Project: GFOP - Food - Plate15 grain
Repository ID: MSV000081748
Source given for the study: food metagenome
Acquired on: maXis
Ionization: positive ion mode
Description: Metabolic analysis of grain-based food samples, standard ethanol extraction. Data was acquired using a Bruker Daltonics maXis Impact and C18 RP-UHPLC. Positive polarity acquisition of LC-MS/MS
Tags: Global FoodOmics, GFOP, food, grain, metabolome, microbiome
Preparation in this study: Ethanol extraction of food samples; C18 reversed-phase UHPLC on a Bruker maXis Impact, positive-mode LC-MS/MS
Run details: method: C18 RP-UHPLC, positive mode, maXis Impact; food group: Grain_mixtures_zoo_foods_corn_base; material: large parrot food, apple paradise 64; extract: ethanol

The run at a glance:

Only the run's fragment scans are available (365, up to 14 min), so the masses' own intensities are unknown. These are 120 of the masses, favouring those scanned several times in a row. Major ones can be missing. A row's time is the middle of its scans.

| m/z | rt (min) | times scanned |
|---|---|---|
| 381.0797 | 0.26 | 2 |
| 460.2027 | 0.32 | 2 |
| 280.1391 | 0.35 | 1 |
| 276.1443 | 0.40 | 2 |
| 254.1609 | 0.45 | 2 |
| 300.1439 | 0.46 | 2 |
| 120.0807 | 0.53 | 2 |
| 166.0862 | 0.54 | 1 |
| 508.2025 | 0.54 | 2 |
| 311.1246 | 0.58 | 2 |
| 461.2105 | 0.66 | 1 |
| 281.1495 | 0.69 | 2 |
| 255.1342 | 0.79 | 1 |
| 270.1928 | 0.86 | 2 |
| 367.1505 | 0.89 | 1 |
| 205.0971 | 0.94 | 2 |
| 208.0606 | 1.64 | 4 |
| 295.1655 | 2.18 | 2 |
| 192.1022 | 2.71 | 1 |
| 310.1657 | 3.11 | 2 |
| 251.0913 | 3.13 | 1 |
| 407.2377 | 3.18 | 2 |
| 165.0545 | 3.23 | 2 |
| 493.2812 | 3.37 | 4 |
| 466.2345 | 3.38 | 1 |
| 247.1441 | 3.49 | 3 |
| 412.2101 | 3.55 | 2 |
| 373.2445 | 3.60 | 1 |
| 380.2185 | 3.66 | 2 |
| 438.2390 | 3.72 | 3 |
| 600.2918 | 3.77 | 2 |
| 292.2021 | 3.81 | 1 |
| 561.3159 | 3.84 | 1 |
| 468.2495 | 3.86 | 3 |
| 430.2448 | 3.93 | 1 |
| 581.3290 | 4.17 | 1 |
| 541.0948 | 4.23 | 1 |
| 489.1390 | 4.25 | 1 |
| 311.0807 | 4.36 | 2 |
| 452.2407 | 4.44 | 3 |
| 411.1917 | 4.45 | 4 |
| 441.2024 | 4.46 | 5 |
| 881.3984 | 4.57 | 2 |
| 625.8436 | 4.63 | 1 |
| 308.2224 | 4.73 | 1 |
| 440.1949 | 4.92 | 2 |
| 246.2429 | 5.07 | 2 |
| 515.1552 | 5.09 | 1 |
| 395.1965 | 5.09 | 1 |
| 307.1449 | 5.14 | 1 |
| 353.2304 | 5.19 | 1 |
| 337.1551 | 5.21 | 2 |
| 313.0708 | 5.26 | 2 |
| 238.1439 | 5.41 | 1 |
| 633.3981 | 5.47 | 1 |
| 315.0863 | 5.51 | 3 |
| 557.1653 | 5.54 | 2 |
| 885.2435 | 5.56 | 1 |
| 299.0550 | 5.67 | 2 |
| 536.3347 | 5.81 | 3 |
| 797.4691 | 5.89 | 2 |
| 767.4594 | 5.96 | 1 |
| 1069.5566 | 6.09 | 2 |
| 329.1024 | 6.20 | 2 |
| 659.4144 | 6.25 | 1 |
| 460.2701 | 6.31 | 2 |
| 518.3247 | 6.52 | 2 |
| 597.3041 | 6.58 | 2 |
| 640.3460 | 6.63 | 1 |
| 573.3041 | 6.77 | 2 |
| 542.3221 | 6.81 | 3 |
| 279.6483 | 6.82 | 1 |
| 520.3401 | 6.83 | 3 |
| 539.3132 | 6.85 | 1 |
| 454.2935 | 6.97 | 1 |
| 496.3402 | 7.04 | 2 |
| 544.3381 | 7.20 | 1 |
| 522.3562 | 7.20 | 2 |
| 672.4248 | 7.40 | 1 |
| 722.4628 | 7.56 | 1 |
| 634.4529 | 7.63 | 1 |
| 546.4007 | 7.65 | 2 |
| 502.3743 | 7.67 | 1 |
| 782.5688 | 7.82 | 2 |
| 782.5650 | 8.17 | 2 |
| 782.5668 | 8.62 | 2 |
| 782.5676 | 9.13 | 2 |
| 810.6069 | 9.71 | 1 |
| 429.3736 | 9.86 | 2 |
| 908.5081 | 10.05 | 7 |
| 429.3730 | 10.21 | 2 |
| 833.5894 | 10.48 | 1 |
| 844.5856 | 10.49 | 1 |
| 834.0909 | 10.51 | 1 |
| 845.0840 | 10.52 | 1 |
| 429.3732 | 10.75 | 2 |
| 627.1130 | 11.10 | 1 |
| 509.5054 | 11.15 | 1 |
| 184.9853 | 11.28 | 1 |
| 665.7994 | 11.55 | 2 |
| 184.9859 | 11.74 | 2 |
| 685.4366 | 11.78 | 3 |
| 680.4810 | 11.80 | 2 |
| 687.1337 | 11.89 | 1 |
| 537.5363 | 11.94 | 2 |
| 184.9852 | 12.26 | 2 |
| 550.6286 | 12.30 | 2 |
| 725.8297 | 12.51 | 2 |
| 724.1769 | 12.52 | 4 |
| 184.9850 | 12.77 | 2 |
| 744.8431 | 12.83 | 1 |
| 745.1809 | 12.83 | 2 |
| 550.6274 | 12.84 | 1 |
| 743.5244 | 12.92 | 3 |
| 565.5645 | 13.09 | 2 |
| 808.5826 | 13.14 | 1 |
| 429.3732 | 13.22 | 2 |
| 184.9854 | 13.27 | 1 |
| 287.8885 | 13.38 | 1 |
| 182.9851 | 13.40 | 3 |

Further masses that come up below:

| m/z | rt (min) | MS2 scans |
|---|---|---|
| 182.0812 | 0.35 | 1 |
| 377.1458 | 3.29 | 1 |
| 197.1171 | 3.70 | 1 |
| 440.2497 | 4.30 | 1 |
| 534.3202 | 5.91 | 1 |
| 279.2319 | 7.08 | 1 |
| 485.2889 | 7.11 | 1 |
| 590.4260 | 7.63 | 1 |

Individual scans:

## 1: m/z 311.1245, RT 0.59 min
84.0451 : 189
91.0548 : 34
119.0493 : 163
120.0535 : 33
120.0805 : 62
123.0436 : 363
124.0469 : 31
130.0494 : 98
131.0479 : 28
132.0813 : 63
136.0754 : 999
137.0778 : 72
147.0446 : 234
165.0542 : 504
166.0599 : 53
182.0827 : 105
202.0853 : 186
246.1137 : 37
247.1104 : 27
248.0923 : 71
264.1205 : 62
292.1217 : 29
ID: C14H18N2O6, seen as [M+H]+. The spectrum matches Glutamyltyrosine, NC(CCC(=O)NC(Cc1ccc(O)cc1)C(=O)O)C(=O)O (MSI level 2).
Fragment ions:
84.0451 = C4H6NO+
91.0548 = C7H7+ benzyl/tropylium
119.0493 = C8H7O+
123.0436 = C7H7O2+
130.0494 = C5H8NO3+ (piece *C(=O)CCC(N)C(=O)O)
136.0754 = C8H10NO+ tyrosine immonium
147.0446 = C9H7O2+
165.0542 = C9H9O3+ (piece *C(Cc1ccc(O)cc1)C(=O)O)
202.0853 = C12H12NO2+
248.0923 = C13H14NO4+ (CH5NO2 lost)

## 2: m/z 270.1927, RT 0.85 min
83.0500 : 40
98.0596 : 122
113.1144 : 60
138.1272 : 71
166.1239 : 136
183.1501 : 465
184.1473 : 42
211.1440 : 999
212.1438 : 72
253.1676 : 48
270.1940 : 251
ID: [M+H]+ of C12H23N5O2; a weak lead is cyclo(L-Leu-Arg), CC(C)CC1NC(=O)C(CCCNC(=N)N)NC1=O or something close to it. A better scan would help confirm this.
Fragment ions:
83.0500 = C5H7O+
98.0596 = C5H8NO+
138.1272 = C9H16N+
183.1501 = C10H19N2O+ (C2H5N3O lost)
211.1440 = C11H19N2O2+ (CH5N3 lost)
270.1940 = C12H24N5O2+ (precursor)

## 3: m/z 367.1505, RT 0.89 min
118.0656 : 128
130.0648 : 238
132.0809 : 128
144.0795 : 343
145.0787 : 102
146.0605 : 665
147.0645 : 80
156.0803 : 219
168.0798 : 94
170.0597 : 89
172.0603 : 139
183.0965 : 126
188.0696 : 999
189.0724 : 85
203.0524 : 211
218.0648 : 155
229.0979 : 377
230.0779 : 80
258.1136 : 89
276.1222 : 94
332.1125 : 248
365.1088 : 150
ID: [M+H]+ of C17H22N2O7; best candidate, uncertain: 1-beta-D-Glucopyranosyl-L-tryptophan, NC(Cc1cn(C2OC(CO)C(O)C(O)C2O)c2ccccc12)C(=O)O. Class: Nucleoside and nucleotide analogues.
Chance of each structure for C17H22N2O7 [M+H]+:
1-beta-D-Glucopyranosyl-L-tryptophan, NC(Cc1cn(C2OC(CO)C(O)C(O)C2O)c2ccccc12)C(=O)O 0.70
Tryptophan 2-C-mannoside, NC(Cc1c(C2OC(CO)C(O)C(O)C2O)[nH]c2ccccc12)C(=O)O 0.09
not listed 0.21
Fragment ions:
118.0656 = C8H8N+
130.0648 = C9H8N+
132.0809 = C9H10N+
146.0605 = C9H8NO+
156.0803 = C11H10N+
168.0798 = C12H10N+
170.0597 = C11H8NO+
172.0603 = C7H10NO4+
183.0965 = C5H15N2O5+
188.0696 = C11H10NO2+
218.0648 = C8H12NO6+
229.0979 = C13H13N2O2+
276.1222 = C15H18NO4+ (C2H5NO3 lost)
332.1125 = C17H18NO6+ (H2O + NH3 lost)

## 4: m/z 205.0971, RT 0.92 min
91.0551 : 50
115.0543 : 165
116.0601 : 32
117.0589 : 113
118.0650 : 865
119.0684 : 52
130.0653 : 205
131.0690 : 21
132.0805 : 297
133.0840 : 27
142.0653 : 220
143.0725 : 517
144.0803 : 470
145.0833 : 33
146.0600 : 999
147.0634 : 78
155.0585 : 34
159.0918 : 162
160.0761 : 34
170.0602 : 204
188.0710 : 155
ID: Level 2: Tryptophan | C11H12N2O2 | [M+H]+ | c12ccccc1c(CC(N)C(=O)O)c[nH]2.
Fragment ions:
91.0551 = C7H7+
115.0543 = C9H7+ (C2H6N2O2 lost)
118.0650 = C8H8N+ (piece *c1c[nH]c2ccccc12)
130.0653 = C9H8N+ indolylmethyl (quinolinium)
132.0805 = C9H10N+ (piece *Cc1c[nH]c2ccccc12)
142.0653 = C10H8N+ (CH5NO2 lost)
143.0725 = C10H9N+•
144.0803 = C10H10N+ (CH3NO2 lost)
146.0600 = C9H8NO+ (C2H5NO lost)
159.0918 = C10H11N2+ tryptophan immonium
170.0602 = C11H8NO+ (H2O + NH3 lost)
188.0710 = C11H10NO2+ (NH3 lost)

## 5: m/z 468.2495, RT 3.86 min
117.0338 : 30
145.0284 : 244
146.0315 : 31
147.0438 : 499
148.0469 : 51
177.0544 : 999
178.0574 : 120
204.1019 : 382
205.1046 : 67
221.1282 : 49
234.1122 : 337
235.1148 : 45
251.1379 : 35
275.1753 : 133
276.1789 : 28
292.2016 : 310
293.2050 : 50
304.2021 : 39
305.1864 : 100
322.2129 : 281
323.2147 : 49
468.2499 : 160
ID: [M+H]+ of C26H33N3O5; a weak lead is COc1cc(C=CC(=O)NCCCCN(CCCN)C(=O)C=Cc2ccc(O)cc2)ccc1O or something close to it. Class: Cinnamic acids and derivatives.
Chance of each structure for C26H33N3O5 [M+H]+:
COc1cc(C=CC(=O)NCCCCN(CCCN)C(=O)C=Cc2ccc(O)cc2)ccc1O 0.12
COc1cc(C=CC(=O)NCCCCNCCCNC(=O)C=Cc2ccc(O)cc2)ccc1O 0.11
COc1cc(C=CC(=O)N(CCCCN)CCCNC(=O)C=Cc2ccc(O)cc2)ccc1O 0.10
COc1cc(C=CC(=O)NCCCNCCCCNC(=O)C=Cc2ccc(O)cc2)ccc1O 0.05
not listed 0.62
Fragment ions:
145.0284 = C9H5O2+
147.0438 = C9H7O2+
177.0544 = C10H9O3+
204.1019 = C12H14NO2+
221.1282 = C12H17N2O2+
234.1122 = C13H16NO3+
275.1753 = C16H23N2O2+
292.2016 = C16H26N3O2+
305.1864 = C17H25N2O3+
322.2129 = C17H28N3O3+
468.2499 = C26H34N3O5+ (precursor)

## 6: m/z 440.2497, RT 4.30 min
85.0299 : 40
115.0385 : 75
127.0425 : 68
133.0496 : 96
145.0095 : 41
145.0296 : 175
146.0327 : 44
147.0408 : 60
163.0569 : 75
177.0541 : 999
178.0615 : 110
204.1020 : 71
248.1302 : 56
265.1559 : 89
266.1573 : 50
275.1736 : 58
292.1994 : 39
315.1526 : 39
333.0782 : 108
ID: [M+NH4]+ of C19H34O10; a weak lead is 1-Octen-3-yl primeveroside, C=CC(CCCCC)OC1OC(COC2OCC(O)C(O)C2O)C(O)C(O)C1O or something close to it. A better scan would help confirm this.
Fragment ions:
115.0385 = C5H7O3+
133.0496 = C5H9O4+
177.0541 = C10H9O3+
178.0615 = C10H10O3+•
204.1020 = C12H14NO2+

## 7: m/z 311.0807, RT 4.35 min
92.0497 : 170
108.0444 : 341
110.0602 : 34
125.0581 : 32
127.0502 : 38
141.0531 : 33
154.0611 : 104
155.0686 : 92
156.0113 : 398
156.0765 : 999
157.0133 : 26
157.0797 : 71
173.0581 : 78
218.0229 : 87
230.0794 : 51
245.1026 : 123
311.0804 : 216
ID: Likely Sulfadimethoxine, COc1cc(NS(=O)(=O)c2ccc(N)cc2)nc(OC)n1 (C12H14N4O4S, [M+H]+). Class: Benzene and substituted derivatives.
Chance of each structure for C12H14N4O4S [M+H]+:
Sulfadimethoxine, COc1cc(NS(=O)(=O)c2ccc(N)cc2)nc(OC)n1 0.79
sulphamoprine, COc1cc(OC)nc(NS(=O)(=O)c2ccc(N)cc2)n1 0.09
Sulfadoxine, COc1ncnc(NS(=O)(=O)c2ccc(N)cc2)c1OC 0.05
not listed 0.07
Fragment ions:
92.0497 = C6H6N+ (piece *c1ccc(N)cc1)
108.0444 = C6H6NO+
154.0611 = C6H8N3O2+ (piece *Nc1cc(OC)nc(OC)n1)
156.0113 = C6H6NO2S+ (piece *S(=O)(=O)c1ccc(N)cc1)
156.0765 = C6H10N3O2+ (piece *Nc1cc(OC)nc(OC)n1)
218.0229 = C6H8N3O4S+ (piece *S(=O)(=O)Nc1cc(OC)nc(OC)n1)
245.1026 = C12H13N4O2+ (H2O2S lost)
311.0804 = C12H15N4O4S+ (precursor)

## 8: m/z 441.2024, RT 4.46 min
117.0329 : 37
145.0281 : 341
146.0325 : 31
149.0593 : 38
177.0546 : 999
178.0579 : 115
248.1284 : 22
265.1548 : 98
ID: [M+H]+, C24H28N2O6, COc1cc(C=CC(=O)NCCCCNC(=O)C=Cc2ccc(O)c(OC)c2)ccc1O, Diferuloyl putrescine [level 2].
Fragment ions:
117.0329 = C8H5O+
145.0281 = C9H5O2+
149.0593 = C9H9O2+ (piece *C=Cc1ccc(O)c(OC)c1)
177.0546 = C10H9O3+ feruloyl acylium
248.1284 = C14H18NO3+ (piece *CCCCNC(=O)C=Cc1ccc(O)c(OC)c1)
265.1548 = C14H21N2O3+ (piece *NCCCCNC(=O)C=Cc1ccc(O)c(OC)c1)

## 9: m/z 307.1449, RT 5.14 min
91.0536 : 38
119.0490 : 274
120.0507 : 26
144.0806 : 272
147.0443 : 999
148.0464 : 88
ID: [M+H]+ of C19H18N2O2; best candidate, uncertain: O=C(C=Cc1ccc(O)cc1)NCCc1c[nH]c2ccccc12.
Chance of each structure for C19H18N2O2 [M+H]+:
O=C(C=Cc1ccc(O)cc1)NCCc1c[nH]c2ccccc12 0.57
O=C(C=Cc1ccc(O)cc1)NCCc1cc2ccccc2[nH]1 0.03
not listed 0.40
Fragment ions:
119.0490 = C8H7O+
144.0806 = C10H10N+
147.0443 = C9H7O2+

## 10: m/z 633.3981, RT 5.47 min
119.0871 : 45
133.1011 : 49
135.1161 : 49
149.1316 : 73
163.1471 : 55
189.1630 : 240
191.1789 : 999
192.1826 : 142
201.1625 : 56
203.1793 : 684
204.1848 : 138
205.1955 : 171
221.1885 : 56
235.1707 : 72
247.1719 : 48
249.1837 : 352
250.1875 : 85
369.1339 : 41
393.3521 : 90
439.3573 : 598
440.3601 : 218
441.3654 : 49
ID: Likely Calenduloside E, CC1(C)CCC2(C(=O)O)CCC3(C)C(=CCC4C5(C)CCC(OC6OC(C(=O)O)C(O)C(O)C6O)C(C)(C)C5CCC43C)C2C1 or a close isomer (C36H56O9, [M+H]+). Class: Prenol lipids.
Fragment ions:
133.1011 = C10H13+
135.1161 = C10H15+
149.1316 = C11H17+
163.1471 = C12H19+
189.1630 = C14H21+
191.1789 = C14H23+
203.1793 = C15H23+
205.1955 = C15H25+
393.3521 = C29H45+
439.3573 = C30H47O2+

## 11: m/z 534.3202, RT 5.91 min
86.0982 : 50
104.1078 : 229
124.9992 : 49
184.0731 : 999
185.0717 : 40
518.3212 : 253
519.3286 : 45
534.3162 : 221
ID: Probably PC 18:2, C26H48NO8P, as [M+H]+.
Fragment ions:
104.1078 = C5H14NO+
124.9992 = C2H6O4P+
184.0731 = C5H15NO4P+
534.3162 = C26H49NO8P+ (precursor)

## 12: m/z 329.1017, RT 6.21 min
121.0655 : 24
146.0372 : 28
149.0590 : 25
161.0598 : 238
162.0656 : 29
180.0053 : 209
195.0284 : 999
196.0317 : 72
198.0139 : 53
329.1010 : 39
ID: Likely Betagarin, COc1ccccc1C1CC(=O)c2c(cc3c(c2OC)OCO3)O1 (C18H16O6, [M+H]+).
Chance of each structure for C18H16O6 [M+H]+:
Betagarin, COc1ccccc1C1CC(=O)c2c(cc3c(c2OC)OCO3)O1 0.74
not listed 0.26
Fragment ions:
161.0598 = C10H9O2+
195.0284 = C9H7O5+
329.1010 = C18H17O6+ (precursor)

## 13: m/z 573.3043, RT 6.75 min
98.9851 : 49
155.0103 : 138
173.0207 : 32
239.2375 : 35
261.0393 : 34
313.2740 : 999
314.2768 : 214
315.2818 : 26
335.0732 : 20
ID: Probably LPI 16:0, C25H49O12P, as [M+H]+.
Fragment ions:
155.0103 = C3H8O5P+
313.2740 = C19H37O3+

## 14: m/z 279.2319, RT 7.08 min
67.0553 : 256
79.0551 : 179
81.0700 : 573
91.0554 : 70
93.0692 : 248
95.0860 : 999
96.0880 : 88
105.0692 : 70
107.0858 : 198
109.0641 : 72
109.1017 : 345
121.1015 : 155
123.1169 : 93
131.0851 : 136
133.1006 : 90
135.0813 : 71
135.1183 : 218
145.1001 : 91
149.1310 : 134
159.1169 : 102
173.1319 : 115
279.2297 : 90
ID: Probably FA 18:3, C18H30O2, as [M+H]+.
Fragment ions:
79.0551 = C6H7+
81.0700 = C6H9+
93.0692 = C7H9+
95.0860 = C7H11+
105.0692 = C8H9+
107.0858 = C8H11+
109.0641 = C7H9O+
109.1017 = C8H13+
121.1015 = C9H13+
123.1169 = C9H15+
131.0851 = C10H11+
133.1006 = C10H13+
135.0813 = C9H11O+
145.1001 = C11H13+
279.2297 = C18H31O2+ (precursor)

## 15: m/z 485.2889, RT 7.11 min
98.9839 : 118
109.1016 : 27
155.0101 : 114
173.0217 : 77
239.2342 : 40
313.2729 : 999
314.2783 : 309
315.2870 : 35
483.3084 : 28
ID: C22H45O9P, seen as [M+H]+: LPG 16:0.
Fragment ions:
109.1016 = C8H13+
155.0101 = C3H8O5P+
173.0217 = C3H10O6P+
313.2729 = C19H37O3+

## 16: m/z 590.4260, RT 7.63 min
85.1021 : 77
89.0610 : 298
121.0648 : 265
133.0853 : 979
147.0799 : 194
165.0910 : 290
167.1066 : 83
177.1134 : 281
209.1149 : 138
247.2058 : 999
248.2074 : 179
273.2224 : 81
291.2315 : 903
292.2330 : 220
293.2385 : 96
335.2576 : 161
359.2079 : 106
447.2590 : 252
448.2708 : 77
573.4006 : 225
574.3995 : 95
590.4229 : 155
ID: [M+NH4]+ of C31H56O9; a weak lead is CCCCCCCCCc1ccc(OCCOCCOCCOCCOCCOCCOCCOCCO)cc1 or something close to it. Class: Benzene and substituted derivatives.
Chance of each structure for C31H56O9 [M+NH4]+:
CCCCCCC(C)(C)c1ccc(OCCOCCOCCOCCOCCOCCOCCOCCO)cc1 0.19
CCCCCCCCCc1ccc(OCCOCCOCCOCCOCCOCCOCCOCCO)cc1 0.19
not listed 0.62
Fragment ions:
85.1021 = C6H13+
121.0648 = C8H9O+
147.0799 = C10H11O+
165.0910 = C10H13O2+
167.1066 = C10H15O2+
247.2058 = C17H27O+
291.2315 = C19H31O2+
447.2590 = C22H39O9+
573.4006 = C31H57O9+ (NH3 lost)
590.4229 = C31H60NO9+ (precursor)

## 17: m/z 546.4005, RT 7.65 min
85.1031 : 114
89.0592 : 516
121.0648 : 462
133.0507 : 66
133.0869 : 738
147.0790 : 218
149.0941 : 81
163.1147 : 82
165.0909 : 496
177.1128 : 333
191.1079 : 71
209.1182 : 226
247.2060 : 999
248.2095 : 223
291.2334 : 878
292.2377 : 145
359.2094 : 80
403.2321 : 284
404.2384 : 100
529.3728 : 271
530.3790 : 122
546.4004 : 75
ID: [M+NH4]+ of C29H52O8; a weak lead is CCCCCCCCCc1ccc(OCCOCCOCCOCCOCCOCCOCCO)cc1 or something close to it.
Chance of each structure for C29H52O8 [M+NH4]+:
CCCCCCCCCc1ccc(OCCOCCOCCOCCOCCOCCOCCO)cc1 0.22
CCCCCCC(C)(C)c1ccc(OCCOCCOCCOCCOCCOCCOCCO)cc1 0.18
not listed 0.60
Fragment ions:
121.0648 = C8H9O+
165.0909 = C10H13O2+
247.2060 = C17H27O+
403.2321 = C20H35O8+
529.3728 = C29H53O8+ (NH3 lost)
546.4004 = C29H56NO8+ (precursor)

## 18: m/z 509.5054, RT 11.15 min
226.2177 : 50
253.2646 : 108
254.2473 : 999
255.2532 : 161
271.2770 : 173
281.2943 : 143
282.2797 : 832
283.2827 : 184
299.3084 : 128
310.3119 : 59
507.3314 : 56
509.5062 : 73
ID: [M+H]+ of C32H64N2O2; a weak lead is N-[2-(tetradecanoylamino)ethyl]hexadecanamide, CCCCCCCCCCCCCCCC(=O)NCCNC(=O)CCCCCCCCCCCCC or something close to it.
Fragment ions:
253.2646 = C16H33N2+
254.2473 = C16H32NO+
281.2943 = C18H37N2+
282.2797 = C18H36NO+
509.5062 = C32H65N2O2+ (precursor)

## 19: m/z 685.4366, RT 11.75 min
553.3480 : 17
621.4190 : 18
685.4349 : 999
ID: Likely Tris(2,4-di-tert-butylphenyl)phosphate, CC(C)(C)c1ccc(OP(=O)(Oc2ccc(C(C)(C)C)cc2C(C)(C)C)Oc2ccc(C(C)(C)C)cc2C(C)(C)C)c(C(C)(C)C)c1 (C42H63O4P, [M+Na]+). Another ion of the same compound would help confirm this.

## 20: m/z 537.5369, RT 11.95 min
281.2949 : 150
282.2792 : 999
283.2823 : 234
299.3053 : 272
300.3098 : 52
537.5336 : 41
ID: [M+H]+ of C34H68N2O2; a weak lead is N-[2-(hexadecanoylamino)ethyl]hexadecanamide, CCCCCCCCCCCCCCCC(=O)NCCNC(=O)CCCCCCCCCCCCCCC or something close to it.
Fragment ions:
281.2949 = C18H37N2+
282.2792 = C18H36NO+
299.3053 = C18H39N2O+
537.5336 = C34H69N2O2+ (precursor)

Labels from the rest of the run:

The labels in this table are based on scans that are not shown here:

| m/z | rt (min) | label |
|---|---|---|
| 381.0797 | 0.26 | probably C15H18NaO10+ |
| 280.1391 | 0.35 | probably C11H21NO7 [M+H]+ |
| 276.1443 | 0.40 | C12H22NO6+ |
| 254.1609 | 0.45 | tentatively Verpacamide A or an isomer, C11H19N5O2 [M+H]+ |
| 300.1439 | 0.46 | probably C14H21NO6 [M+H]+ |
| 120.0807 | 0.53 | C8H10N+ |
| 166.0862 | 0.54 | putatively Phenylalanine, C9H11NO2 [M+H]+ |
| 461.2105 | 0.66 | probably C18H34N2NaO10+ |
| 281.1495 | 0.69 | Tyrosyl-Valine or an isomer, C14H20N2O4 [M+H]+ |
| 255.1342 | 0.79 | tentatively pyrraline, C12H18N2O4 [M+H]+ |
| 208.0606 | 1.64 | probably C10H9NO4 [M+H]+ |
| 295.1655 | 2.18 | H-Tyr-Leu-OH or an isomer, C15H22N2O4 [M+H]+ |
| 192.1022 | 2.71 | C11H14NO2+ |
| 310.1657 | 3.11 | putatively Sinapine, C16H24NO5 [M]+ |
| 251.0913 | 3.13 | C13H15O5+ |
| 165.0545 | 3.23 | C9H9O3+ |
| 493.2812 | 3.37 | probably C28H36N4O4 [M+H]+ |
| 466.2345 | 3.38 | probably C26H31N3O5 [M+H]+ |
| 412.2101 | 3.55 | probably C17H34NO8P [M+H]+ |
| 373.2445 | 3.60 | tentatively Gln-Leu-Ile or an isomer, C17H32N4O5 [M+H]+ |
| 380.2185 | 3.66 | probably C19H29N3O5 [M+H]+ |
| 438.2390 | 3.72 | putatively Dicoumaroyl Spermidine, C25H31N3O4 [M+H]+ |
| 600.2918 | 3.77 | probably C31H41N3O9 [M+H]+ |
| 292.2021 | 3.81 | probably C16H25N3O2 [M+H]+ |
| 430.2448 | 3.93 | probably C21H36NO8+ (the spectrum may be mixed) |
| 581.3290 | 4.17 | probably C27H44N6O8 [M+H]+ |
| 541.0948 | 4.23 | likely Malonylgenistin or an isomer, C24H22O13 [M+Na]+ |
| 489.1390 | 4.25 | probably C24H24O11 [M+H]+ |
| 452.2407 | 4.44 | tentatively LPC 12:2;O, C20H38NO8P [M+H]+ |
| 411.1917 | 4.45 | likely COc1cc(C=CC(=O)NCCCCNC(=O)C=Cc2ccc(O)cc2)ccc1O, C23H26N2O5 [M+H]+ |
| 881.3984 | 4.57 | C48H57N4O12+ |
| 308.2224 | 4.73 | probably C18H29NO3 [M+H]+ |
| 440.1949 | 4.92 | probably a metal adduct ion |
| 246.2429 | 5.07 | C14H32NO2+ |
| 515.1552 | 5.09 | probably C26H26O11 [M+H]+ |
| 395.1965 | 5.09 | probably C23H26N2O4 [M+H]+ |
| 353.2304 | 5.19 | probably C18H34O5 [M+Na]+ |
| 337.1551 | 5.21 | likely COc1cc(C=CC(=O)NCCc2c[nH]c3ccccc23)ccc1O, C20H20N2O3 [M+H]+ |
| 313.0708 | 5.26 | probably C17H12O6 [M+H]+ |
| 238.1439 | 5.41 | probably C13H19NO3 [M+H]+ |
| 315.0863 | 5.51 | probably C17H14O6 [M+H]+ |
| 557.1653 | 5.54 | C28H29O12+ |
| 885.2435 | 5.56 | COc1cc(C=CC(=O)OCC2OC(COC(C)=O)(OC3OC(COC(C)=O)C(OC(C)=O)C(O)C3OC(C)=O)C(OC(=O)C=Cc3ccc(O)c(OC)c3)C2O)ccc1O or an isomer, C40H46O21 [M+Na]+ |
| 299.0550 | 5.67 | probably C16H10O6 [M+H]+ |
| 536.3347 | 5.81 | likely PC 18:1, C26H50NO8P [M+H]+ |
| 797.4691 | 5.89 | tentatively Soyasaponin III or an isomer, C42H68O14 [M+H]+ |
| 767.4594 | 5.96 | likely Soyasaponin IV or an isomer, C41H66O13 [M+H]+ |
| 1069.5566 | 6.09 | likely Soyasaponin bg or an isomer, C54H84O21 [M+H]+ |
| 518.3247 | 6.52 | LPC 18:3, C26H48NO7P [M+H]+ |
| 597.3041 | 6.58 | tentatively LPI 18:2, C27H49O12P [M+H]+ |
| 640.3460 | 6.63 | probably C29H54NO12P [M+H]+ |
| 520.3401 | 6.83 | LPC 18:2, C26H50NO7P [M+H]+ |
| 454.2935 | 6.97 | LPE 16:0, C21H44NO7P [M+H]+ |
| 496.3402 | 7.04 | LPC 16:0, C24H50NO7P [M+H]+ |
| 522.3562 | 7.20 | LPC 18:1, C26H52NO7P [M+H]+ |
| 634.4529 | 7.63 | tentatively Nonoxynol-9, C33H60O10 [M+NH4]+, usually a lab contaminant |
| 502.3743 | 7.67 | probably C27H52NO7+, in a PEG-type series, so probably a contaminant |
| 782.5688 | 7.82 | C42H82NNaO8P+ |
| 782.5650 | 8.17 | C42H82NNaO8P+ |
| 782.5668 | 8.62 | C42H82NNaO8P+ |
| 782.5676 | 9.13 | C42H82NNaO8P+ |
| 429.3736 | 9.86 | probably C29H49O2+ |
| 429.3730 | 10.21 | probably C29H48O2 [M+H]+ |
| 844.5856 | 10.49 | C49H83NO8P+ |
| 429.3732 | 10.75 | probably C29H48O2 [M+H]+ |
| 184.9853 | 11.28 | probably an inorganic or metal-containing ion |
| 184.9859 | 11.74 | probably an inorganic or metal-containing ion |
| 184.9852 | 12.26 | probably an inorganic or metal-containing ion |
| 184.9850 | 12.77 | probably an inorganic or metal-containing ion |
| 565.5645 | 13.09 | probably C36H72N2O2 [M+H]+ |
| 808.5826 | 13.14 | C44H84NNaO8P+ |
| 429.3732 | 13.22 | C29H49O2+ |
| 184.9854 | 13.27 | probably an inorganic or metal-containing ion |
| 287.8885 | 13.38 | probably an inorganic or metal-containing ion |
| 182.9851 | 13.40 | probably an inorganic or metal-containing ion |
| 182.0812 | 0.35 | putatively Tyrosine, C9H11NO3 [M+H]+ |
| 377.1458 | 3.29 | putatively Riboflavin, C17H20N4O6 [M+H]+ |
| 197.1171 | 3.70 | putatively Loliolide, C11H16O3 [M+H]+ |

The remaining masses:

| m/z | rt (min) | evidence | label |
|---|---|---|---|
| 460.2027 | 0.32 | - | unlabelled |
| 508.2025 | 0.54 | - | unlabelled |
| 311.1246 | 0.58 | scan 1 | putatively Glutamyltyrosine, C14H18N2O6 [M+H]+ |
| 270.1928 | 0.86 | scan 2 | tentatively cyclo(L-Leu-Arg) or an isomer, C12H23N5O2 [M+H]+ |
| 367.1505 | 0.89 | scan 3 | tentatively 1-beta-D-Glucopyranosyl-L-tryptophan, C17H22N2O7 [M+H]+ |
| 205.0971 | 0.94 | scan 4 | putatively Tryptophan, C11H12N2O2 [M+H]+ |
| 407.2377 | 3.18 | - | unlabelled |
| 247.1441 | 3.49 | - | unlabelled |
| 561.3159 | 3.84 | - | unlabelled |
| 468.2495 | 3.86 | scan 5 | tentatively COc1cc(C=CC(=O)NCCCCN(CCCN)C(=O)C=Cc2ccc(O)cc2)ccc1O or an isomer, C26H33N3O5 [M+H]+ |
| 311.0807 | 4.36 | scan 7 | likely Sulfadimethoxine, C12H14N4O4S [M+H]+, often an added standard |
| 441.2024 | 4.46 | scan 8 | putatively Diferuloyl putrescine, C24H28N2O6 [M+H]+ |
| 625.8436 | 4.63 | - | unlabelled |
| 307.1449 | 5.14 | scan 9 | tentatively O=C(C=Cc1ccc(O)cc1)NCCc1c[nH]c2ccccc12, C19H18N2O2 [M+H]+ |
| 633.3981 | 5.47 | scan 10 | likely Calenduloside E or an isomer, C36H56O9 [M+H]+ |
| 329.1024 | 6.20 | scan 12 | likely Betagarin, C18H16O6 [M+H]+ |
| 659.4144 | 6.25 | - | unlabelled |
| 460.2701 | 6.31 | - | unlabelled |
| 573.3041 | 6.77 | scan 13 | likely LPI 16:0, C25H49O12P [M+H]+ |
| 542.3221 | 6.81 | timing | probably [M+Na]+ of the molecule that gives 520.3401 (LPC 18:2) |
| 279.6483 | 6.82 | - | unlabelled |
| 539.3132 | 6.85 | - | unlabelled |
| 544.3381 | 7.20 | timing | probably [M+Na]+ of the molecule that gives 522.3562 (LPC 18:1) |
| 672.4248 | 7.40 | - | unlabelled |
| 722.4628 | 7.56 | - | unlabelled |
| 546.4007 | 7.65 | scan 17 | tentatively CCCCCCCCCc1ccc(OCCOCCOCCOCCOCCOCCOCCO)cc1 or an isomer, C29H52O8 [M+NH4]+, usually a lab contaminant |
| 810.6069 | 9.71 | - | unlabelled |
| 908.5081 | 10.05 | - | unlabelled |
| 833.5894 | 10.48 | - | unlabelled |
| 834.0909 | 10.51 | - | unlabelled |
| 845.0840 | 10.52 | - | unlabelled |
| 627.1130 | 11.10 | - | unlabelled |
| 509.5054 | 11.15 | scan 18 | tentatively N-[2-(tetradecanoylamino)ethyl]hexadecanamide or an isomer, C32H64N2O2 [M+H]+, usually a lab contaminant |
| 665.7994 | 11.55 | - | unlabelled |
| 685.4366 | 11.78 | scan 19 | likely Tris(2,4-di-tert-butylphenyl)phosphate, C42H63O4P [M+Na]+, usually a lab contaminant |
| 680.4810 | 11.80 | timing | probably [M+NH4]+ of the molecule that gives 685.4366 (likely Tris(2,4-di-tert-butylphenyl)phosphate), usually a lab contaminant |
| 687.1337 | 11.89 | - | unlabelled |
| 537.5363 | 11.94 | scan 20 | tentatively N-[2-(hexadecanoylamino)ethyl]hexadecanamide or an isomer, C34H68N2O2 [M+H]+, usually a lab contaminant |
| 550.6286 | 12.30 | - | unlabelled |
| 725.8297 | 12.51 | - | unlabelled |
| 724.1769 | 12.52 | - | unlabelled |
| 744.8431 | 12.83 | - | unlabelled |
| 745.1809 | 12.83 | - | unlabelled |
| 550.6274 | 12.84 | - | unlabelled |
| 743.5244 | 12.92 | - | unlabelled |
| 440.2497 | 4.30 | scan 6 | tentatively 1-Octen-3-yl primeveroside or an isomer, C19H34O10 [M+NH4]+ |
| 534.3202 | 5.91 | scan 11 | likely PC 18:2, C26H48NO8P [M+H]+ |
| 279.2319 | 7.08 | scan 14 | likely FA 18:3, C18H30O2 [M+H]+ |
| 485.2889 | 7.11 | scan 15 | putatively LPG 16:0, C22H45O9P [M+H]+ |
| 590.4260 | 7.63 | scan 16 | tentatively CCCCCCCCCc1ccc(OCCOCCOCCOCCOCCOCCOCCOCCO)cc1 or an isomer, C31H56O9 [M+NH4]+, usually a lab contaminant |

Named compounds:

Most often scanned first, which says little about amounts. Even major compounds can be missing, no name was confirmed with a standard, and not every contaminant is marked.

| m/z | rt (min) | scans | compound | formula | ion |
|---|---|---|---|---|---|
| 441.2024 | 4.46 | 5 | putatively Diferuloyl putrescine | C24H28N2O6 | [M+H]+ |
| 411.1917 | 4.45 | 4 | likely COc1cc(C=CC(=O)NCCCCNC(=O)C=Cc2ccc(O)cc2)ccc1O | C23H26N2O5 | [M+H]+ |
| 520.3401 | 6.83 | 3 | LPC 18:2 | C26H50NO7P | [M+H]+ |
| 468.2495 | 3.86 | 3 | tentatively COc1cc(C=CC(=O)NCCCCN(CCCN)C(=O)C=Cc2ccc(O)cc2)ccc1O or an isomer | C26H33N3O5 | [M+H]+ |
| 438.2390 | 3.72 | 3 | putatively Dicoumaroyl Spermidine | C25H31N3O4 | [M+H]+ |
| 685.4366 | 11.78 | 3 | likely Tris(2,4-di-tert-butylphenyl)phosphate, usually a lab contaminant | C42H63O4P | [M+Na]+ |
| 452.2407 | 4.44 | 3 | tentatively LPC 12:2;O | C20H38NO8P | [M+H]+ |
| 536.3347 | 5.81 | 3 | likely PC 18:1 | C26H50NO8P | [M+H]+ |
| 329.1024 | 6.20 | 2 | likely Betagarin | C18H16O6 | [M+H]+ |
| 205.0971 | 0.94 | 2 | putatively Tryptophan | C11H12N2O2 | [M+H]+ |
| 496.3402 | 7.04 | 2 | LPC 16:0 | C24H50NO7P | [M+H]+ |
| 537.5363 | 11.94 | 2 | tentatively N-[2-(hexadecanoylamino)ethyl]hexadecanamide or an isomer, usually a lab contaminant | C34H68N2O2 | [M+H]+ |
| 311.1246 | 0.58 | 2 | putatively Glutamyltyrosine | C14H18N2O6 | [M+H]+ |
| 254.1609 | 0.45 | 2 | tentatively Verpacamide A or an isomer | C11H19N5O2 | [M+H]+ |
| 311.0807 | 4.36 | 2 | likely Sulfadimethoxine, often an added standard | C12H14N4O4S | [M+H]+ |
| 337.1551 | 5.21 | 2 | likely COc1cc(C=CC(=O)NCCc2c[nH]c3ccccc23)ccc1O | C20H20N2O3 | [M+H]+ |
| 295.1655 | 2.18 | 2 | H-Tyr-Leu-OH or an isomer | C15H22N2O4 | [M+H]+ |
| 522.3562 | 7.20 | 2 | LPC 18:1 | C26H52NO7P | [M+H]+ |
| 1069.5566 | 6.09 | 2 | likely Soyasaponin bg or an isomer | C54H84O21 | [M+H]+ |
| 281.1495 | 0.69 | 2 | Tyrosyl-Valine or an isomer | C14H20N2O4 | [M+H]+ |
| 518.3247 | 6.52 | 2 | LPC 18:3 | C26H48NO7P | [M+H]+ |
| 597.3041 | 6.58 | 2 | tentatively LPI 18:2 | C27H49O12P | [M+H]+ |
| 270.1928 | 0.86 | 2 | tentatively cyclo(L-Leu-Arg) or an isomer | C12H23N5O2 | [M+H]+ |
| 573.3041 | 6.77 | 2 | likely LPI 16:0 | C25H49O12P | [M+H]+ |
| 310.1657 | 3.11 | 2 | putatively Sinapine | C16H24NO5 | [M]+ |
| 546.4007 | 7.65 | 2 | tentatively CCCCCCCCCc1ccc(OCCOCCOCCOCCOCCOCCOCCO)cc1 or an isomer, usually a lab contaminant | C29H52O8 | [M+NH4]+ |
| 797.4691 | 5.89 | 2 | tentatively Soyasaponin III or an isomer | C42H68O14 | [M+H]+ |
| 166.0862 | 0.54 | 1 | putatively Phenylalanine | C9H11NO2 | [M+H]+ |
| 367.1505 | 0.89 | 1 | tentatively 1-beta-D-Glucopyranosyl-L-tryptophan | C17H22N2O7 | [M+H]+ |
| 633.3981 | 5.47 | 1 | likely Calenduloside E or an isomer | C36H56O9 | [M+H]+ |
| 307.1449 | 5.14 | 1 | tentatively O=C(C=Cc1ccc(O)cc1)NCCc1c[nH]c2ccccc12 | C19H18N2O2 | [M+H]+ |
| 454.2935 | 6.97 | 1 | LPE 16:0 | C21H44NO7P | [M+H]+ |
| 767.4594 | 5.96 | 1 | likely Soyasaponin IV or an isomer | C41H66O13 | [M+H]+ |
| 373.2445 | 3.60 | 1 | tentatively Gln-Leu-Ile or an isomer | C17H32N4O5 | [M+H]+ |
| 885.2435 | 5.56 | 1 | COc1cc(C=CC(=O)OCC2OC(COC(C)=O)(OC3OC(COC(C)=O)C(OC(C)=O)C(O)C3OC(C)=O)C(OC(=O)C=Cc3ccc(O)c(OC)c3)C2O)ccc1O or an isomer | C40H46O21 | [M+Na]+ |
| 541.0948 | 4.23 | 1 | likely Malonylgenistin or an isomer | C24H22O13 | [M+Na]+ |
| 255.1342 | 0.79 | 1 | tentatively pyrraline | C12H18N2O4 | [M+H]+ |
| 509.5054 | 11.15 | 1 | tentatively N-[2-(tetradecanoylamino)ethyl]hexadecanamide or an isomer, usually a lab contaminant | C32H64N2O2 | [M+H]+ |
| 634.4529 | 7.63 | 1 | tentatively Nonoxynol-9, usually a lab contaminant | C33H60O10 | [M+NH4]+ |
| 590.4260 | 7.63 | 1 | tentatively CCCCCCCCCc1ccc(OCCOCCOCCOCCOCCOCCOCCOCCO)cc1 or an isomer, usually a lab contaminant | C31H56O9 | [M+NH4]+ |
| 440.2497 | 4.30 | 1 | tentatively 1-Octen-3-yl primeveroside or an isomer | C19H34O10 | [M+NH4]+ |
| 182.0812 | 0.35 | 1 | putatively Tyrosine | C9H11NO3 | [M+H]+ |
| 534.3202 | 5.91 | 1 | likely PC 18:2 | C26H48NO8P | [M+H]+ |
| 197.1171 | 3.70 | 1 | putatively Loliolide | C11H16O3 | [M+H]+ |
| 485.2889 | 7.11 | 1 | putatively LPG 16:0 | C22H45O9P | [M+H]+ |
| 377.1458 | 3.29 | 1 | putatively Riboflavin | C17H20N4O6 | [M+H]+ |
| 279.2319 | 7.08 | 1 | likely FA 18:3 | C18H30O2 | [M+H]+ |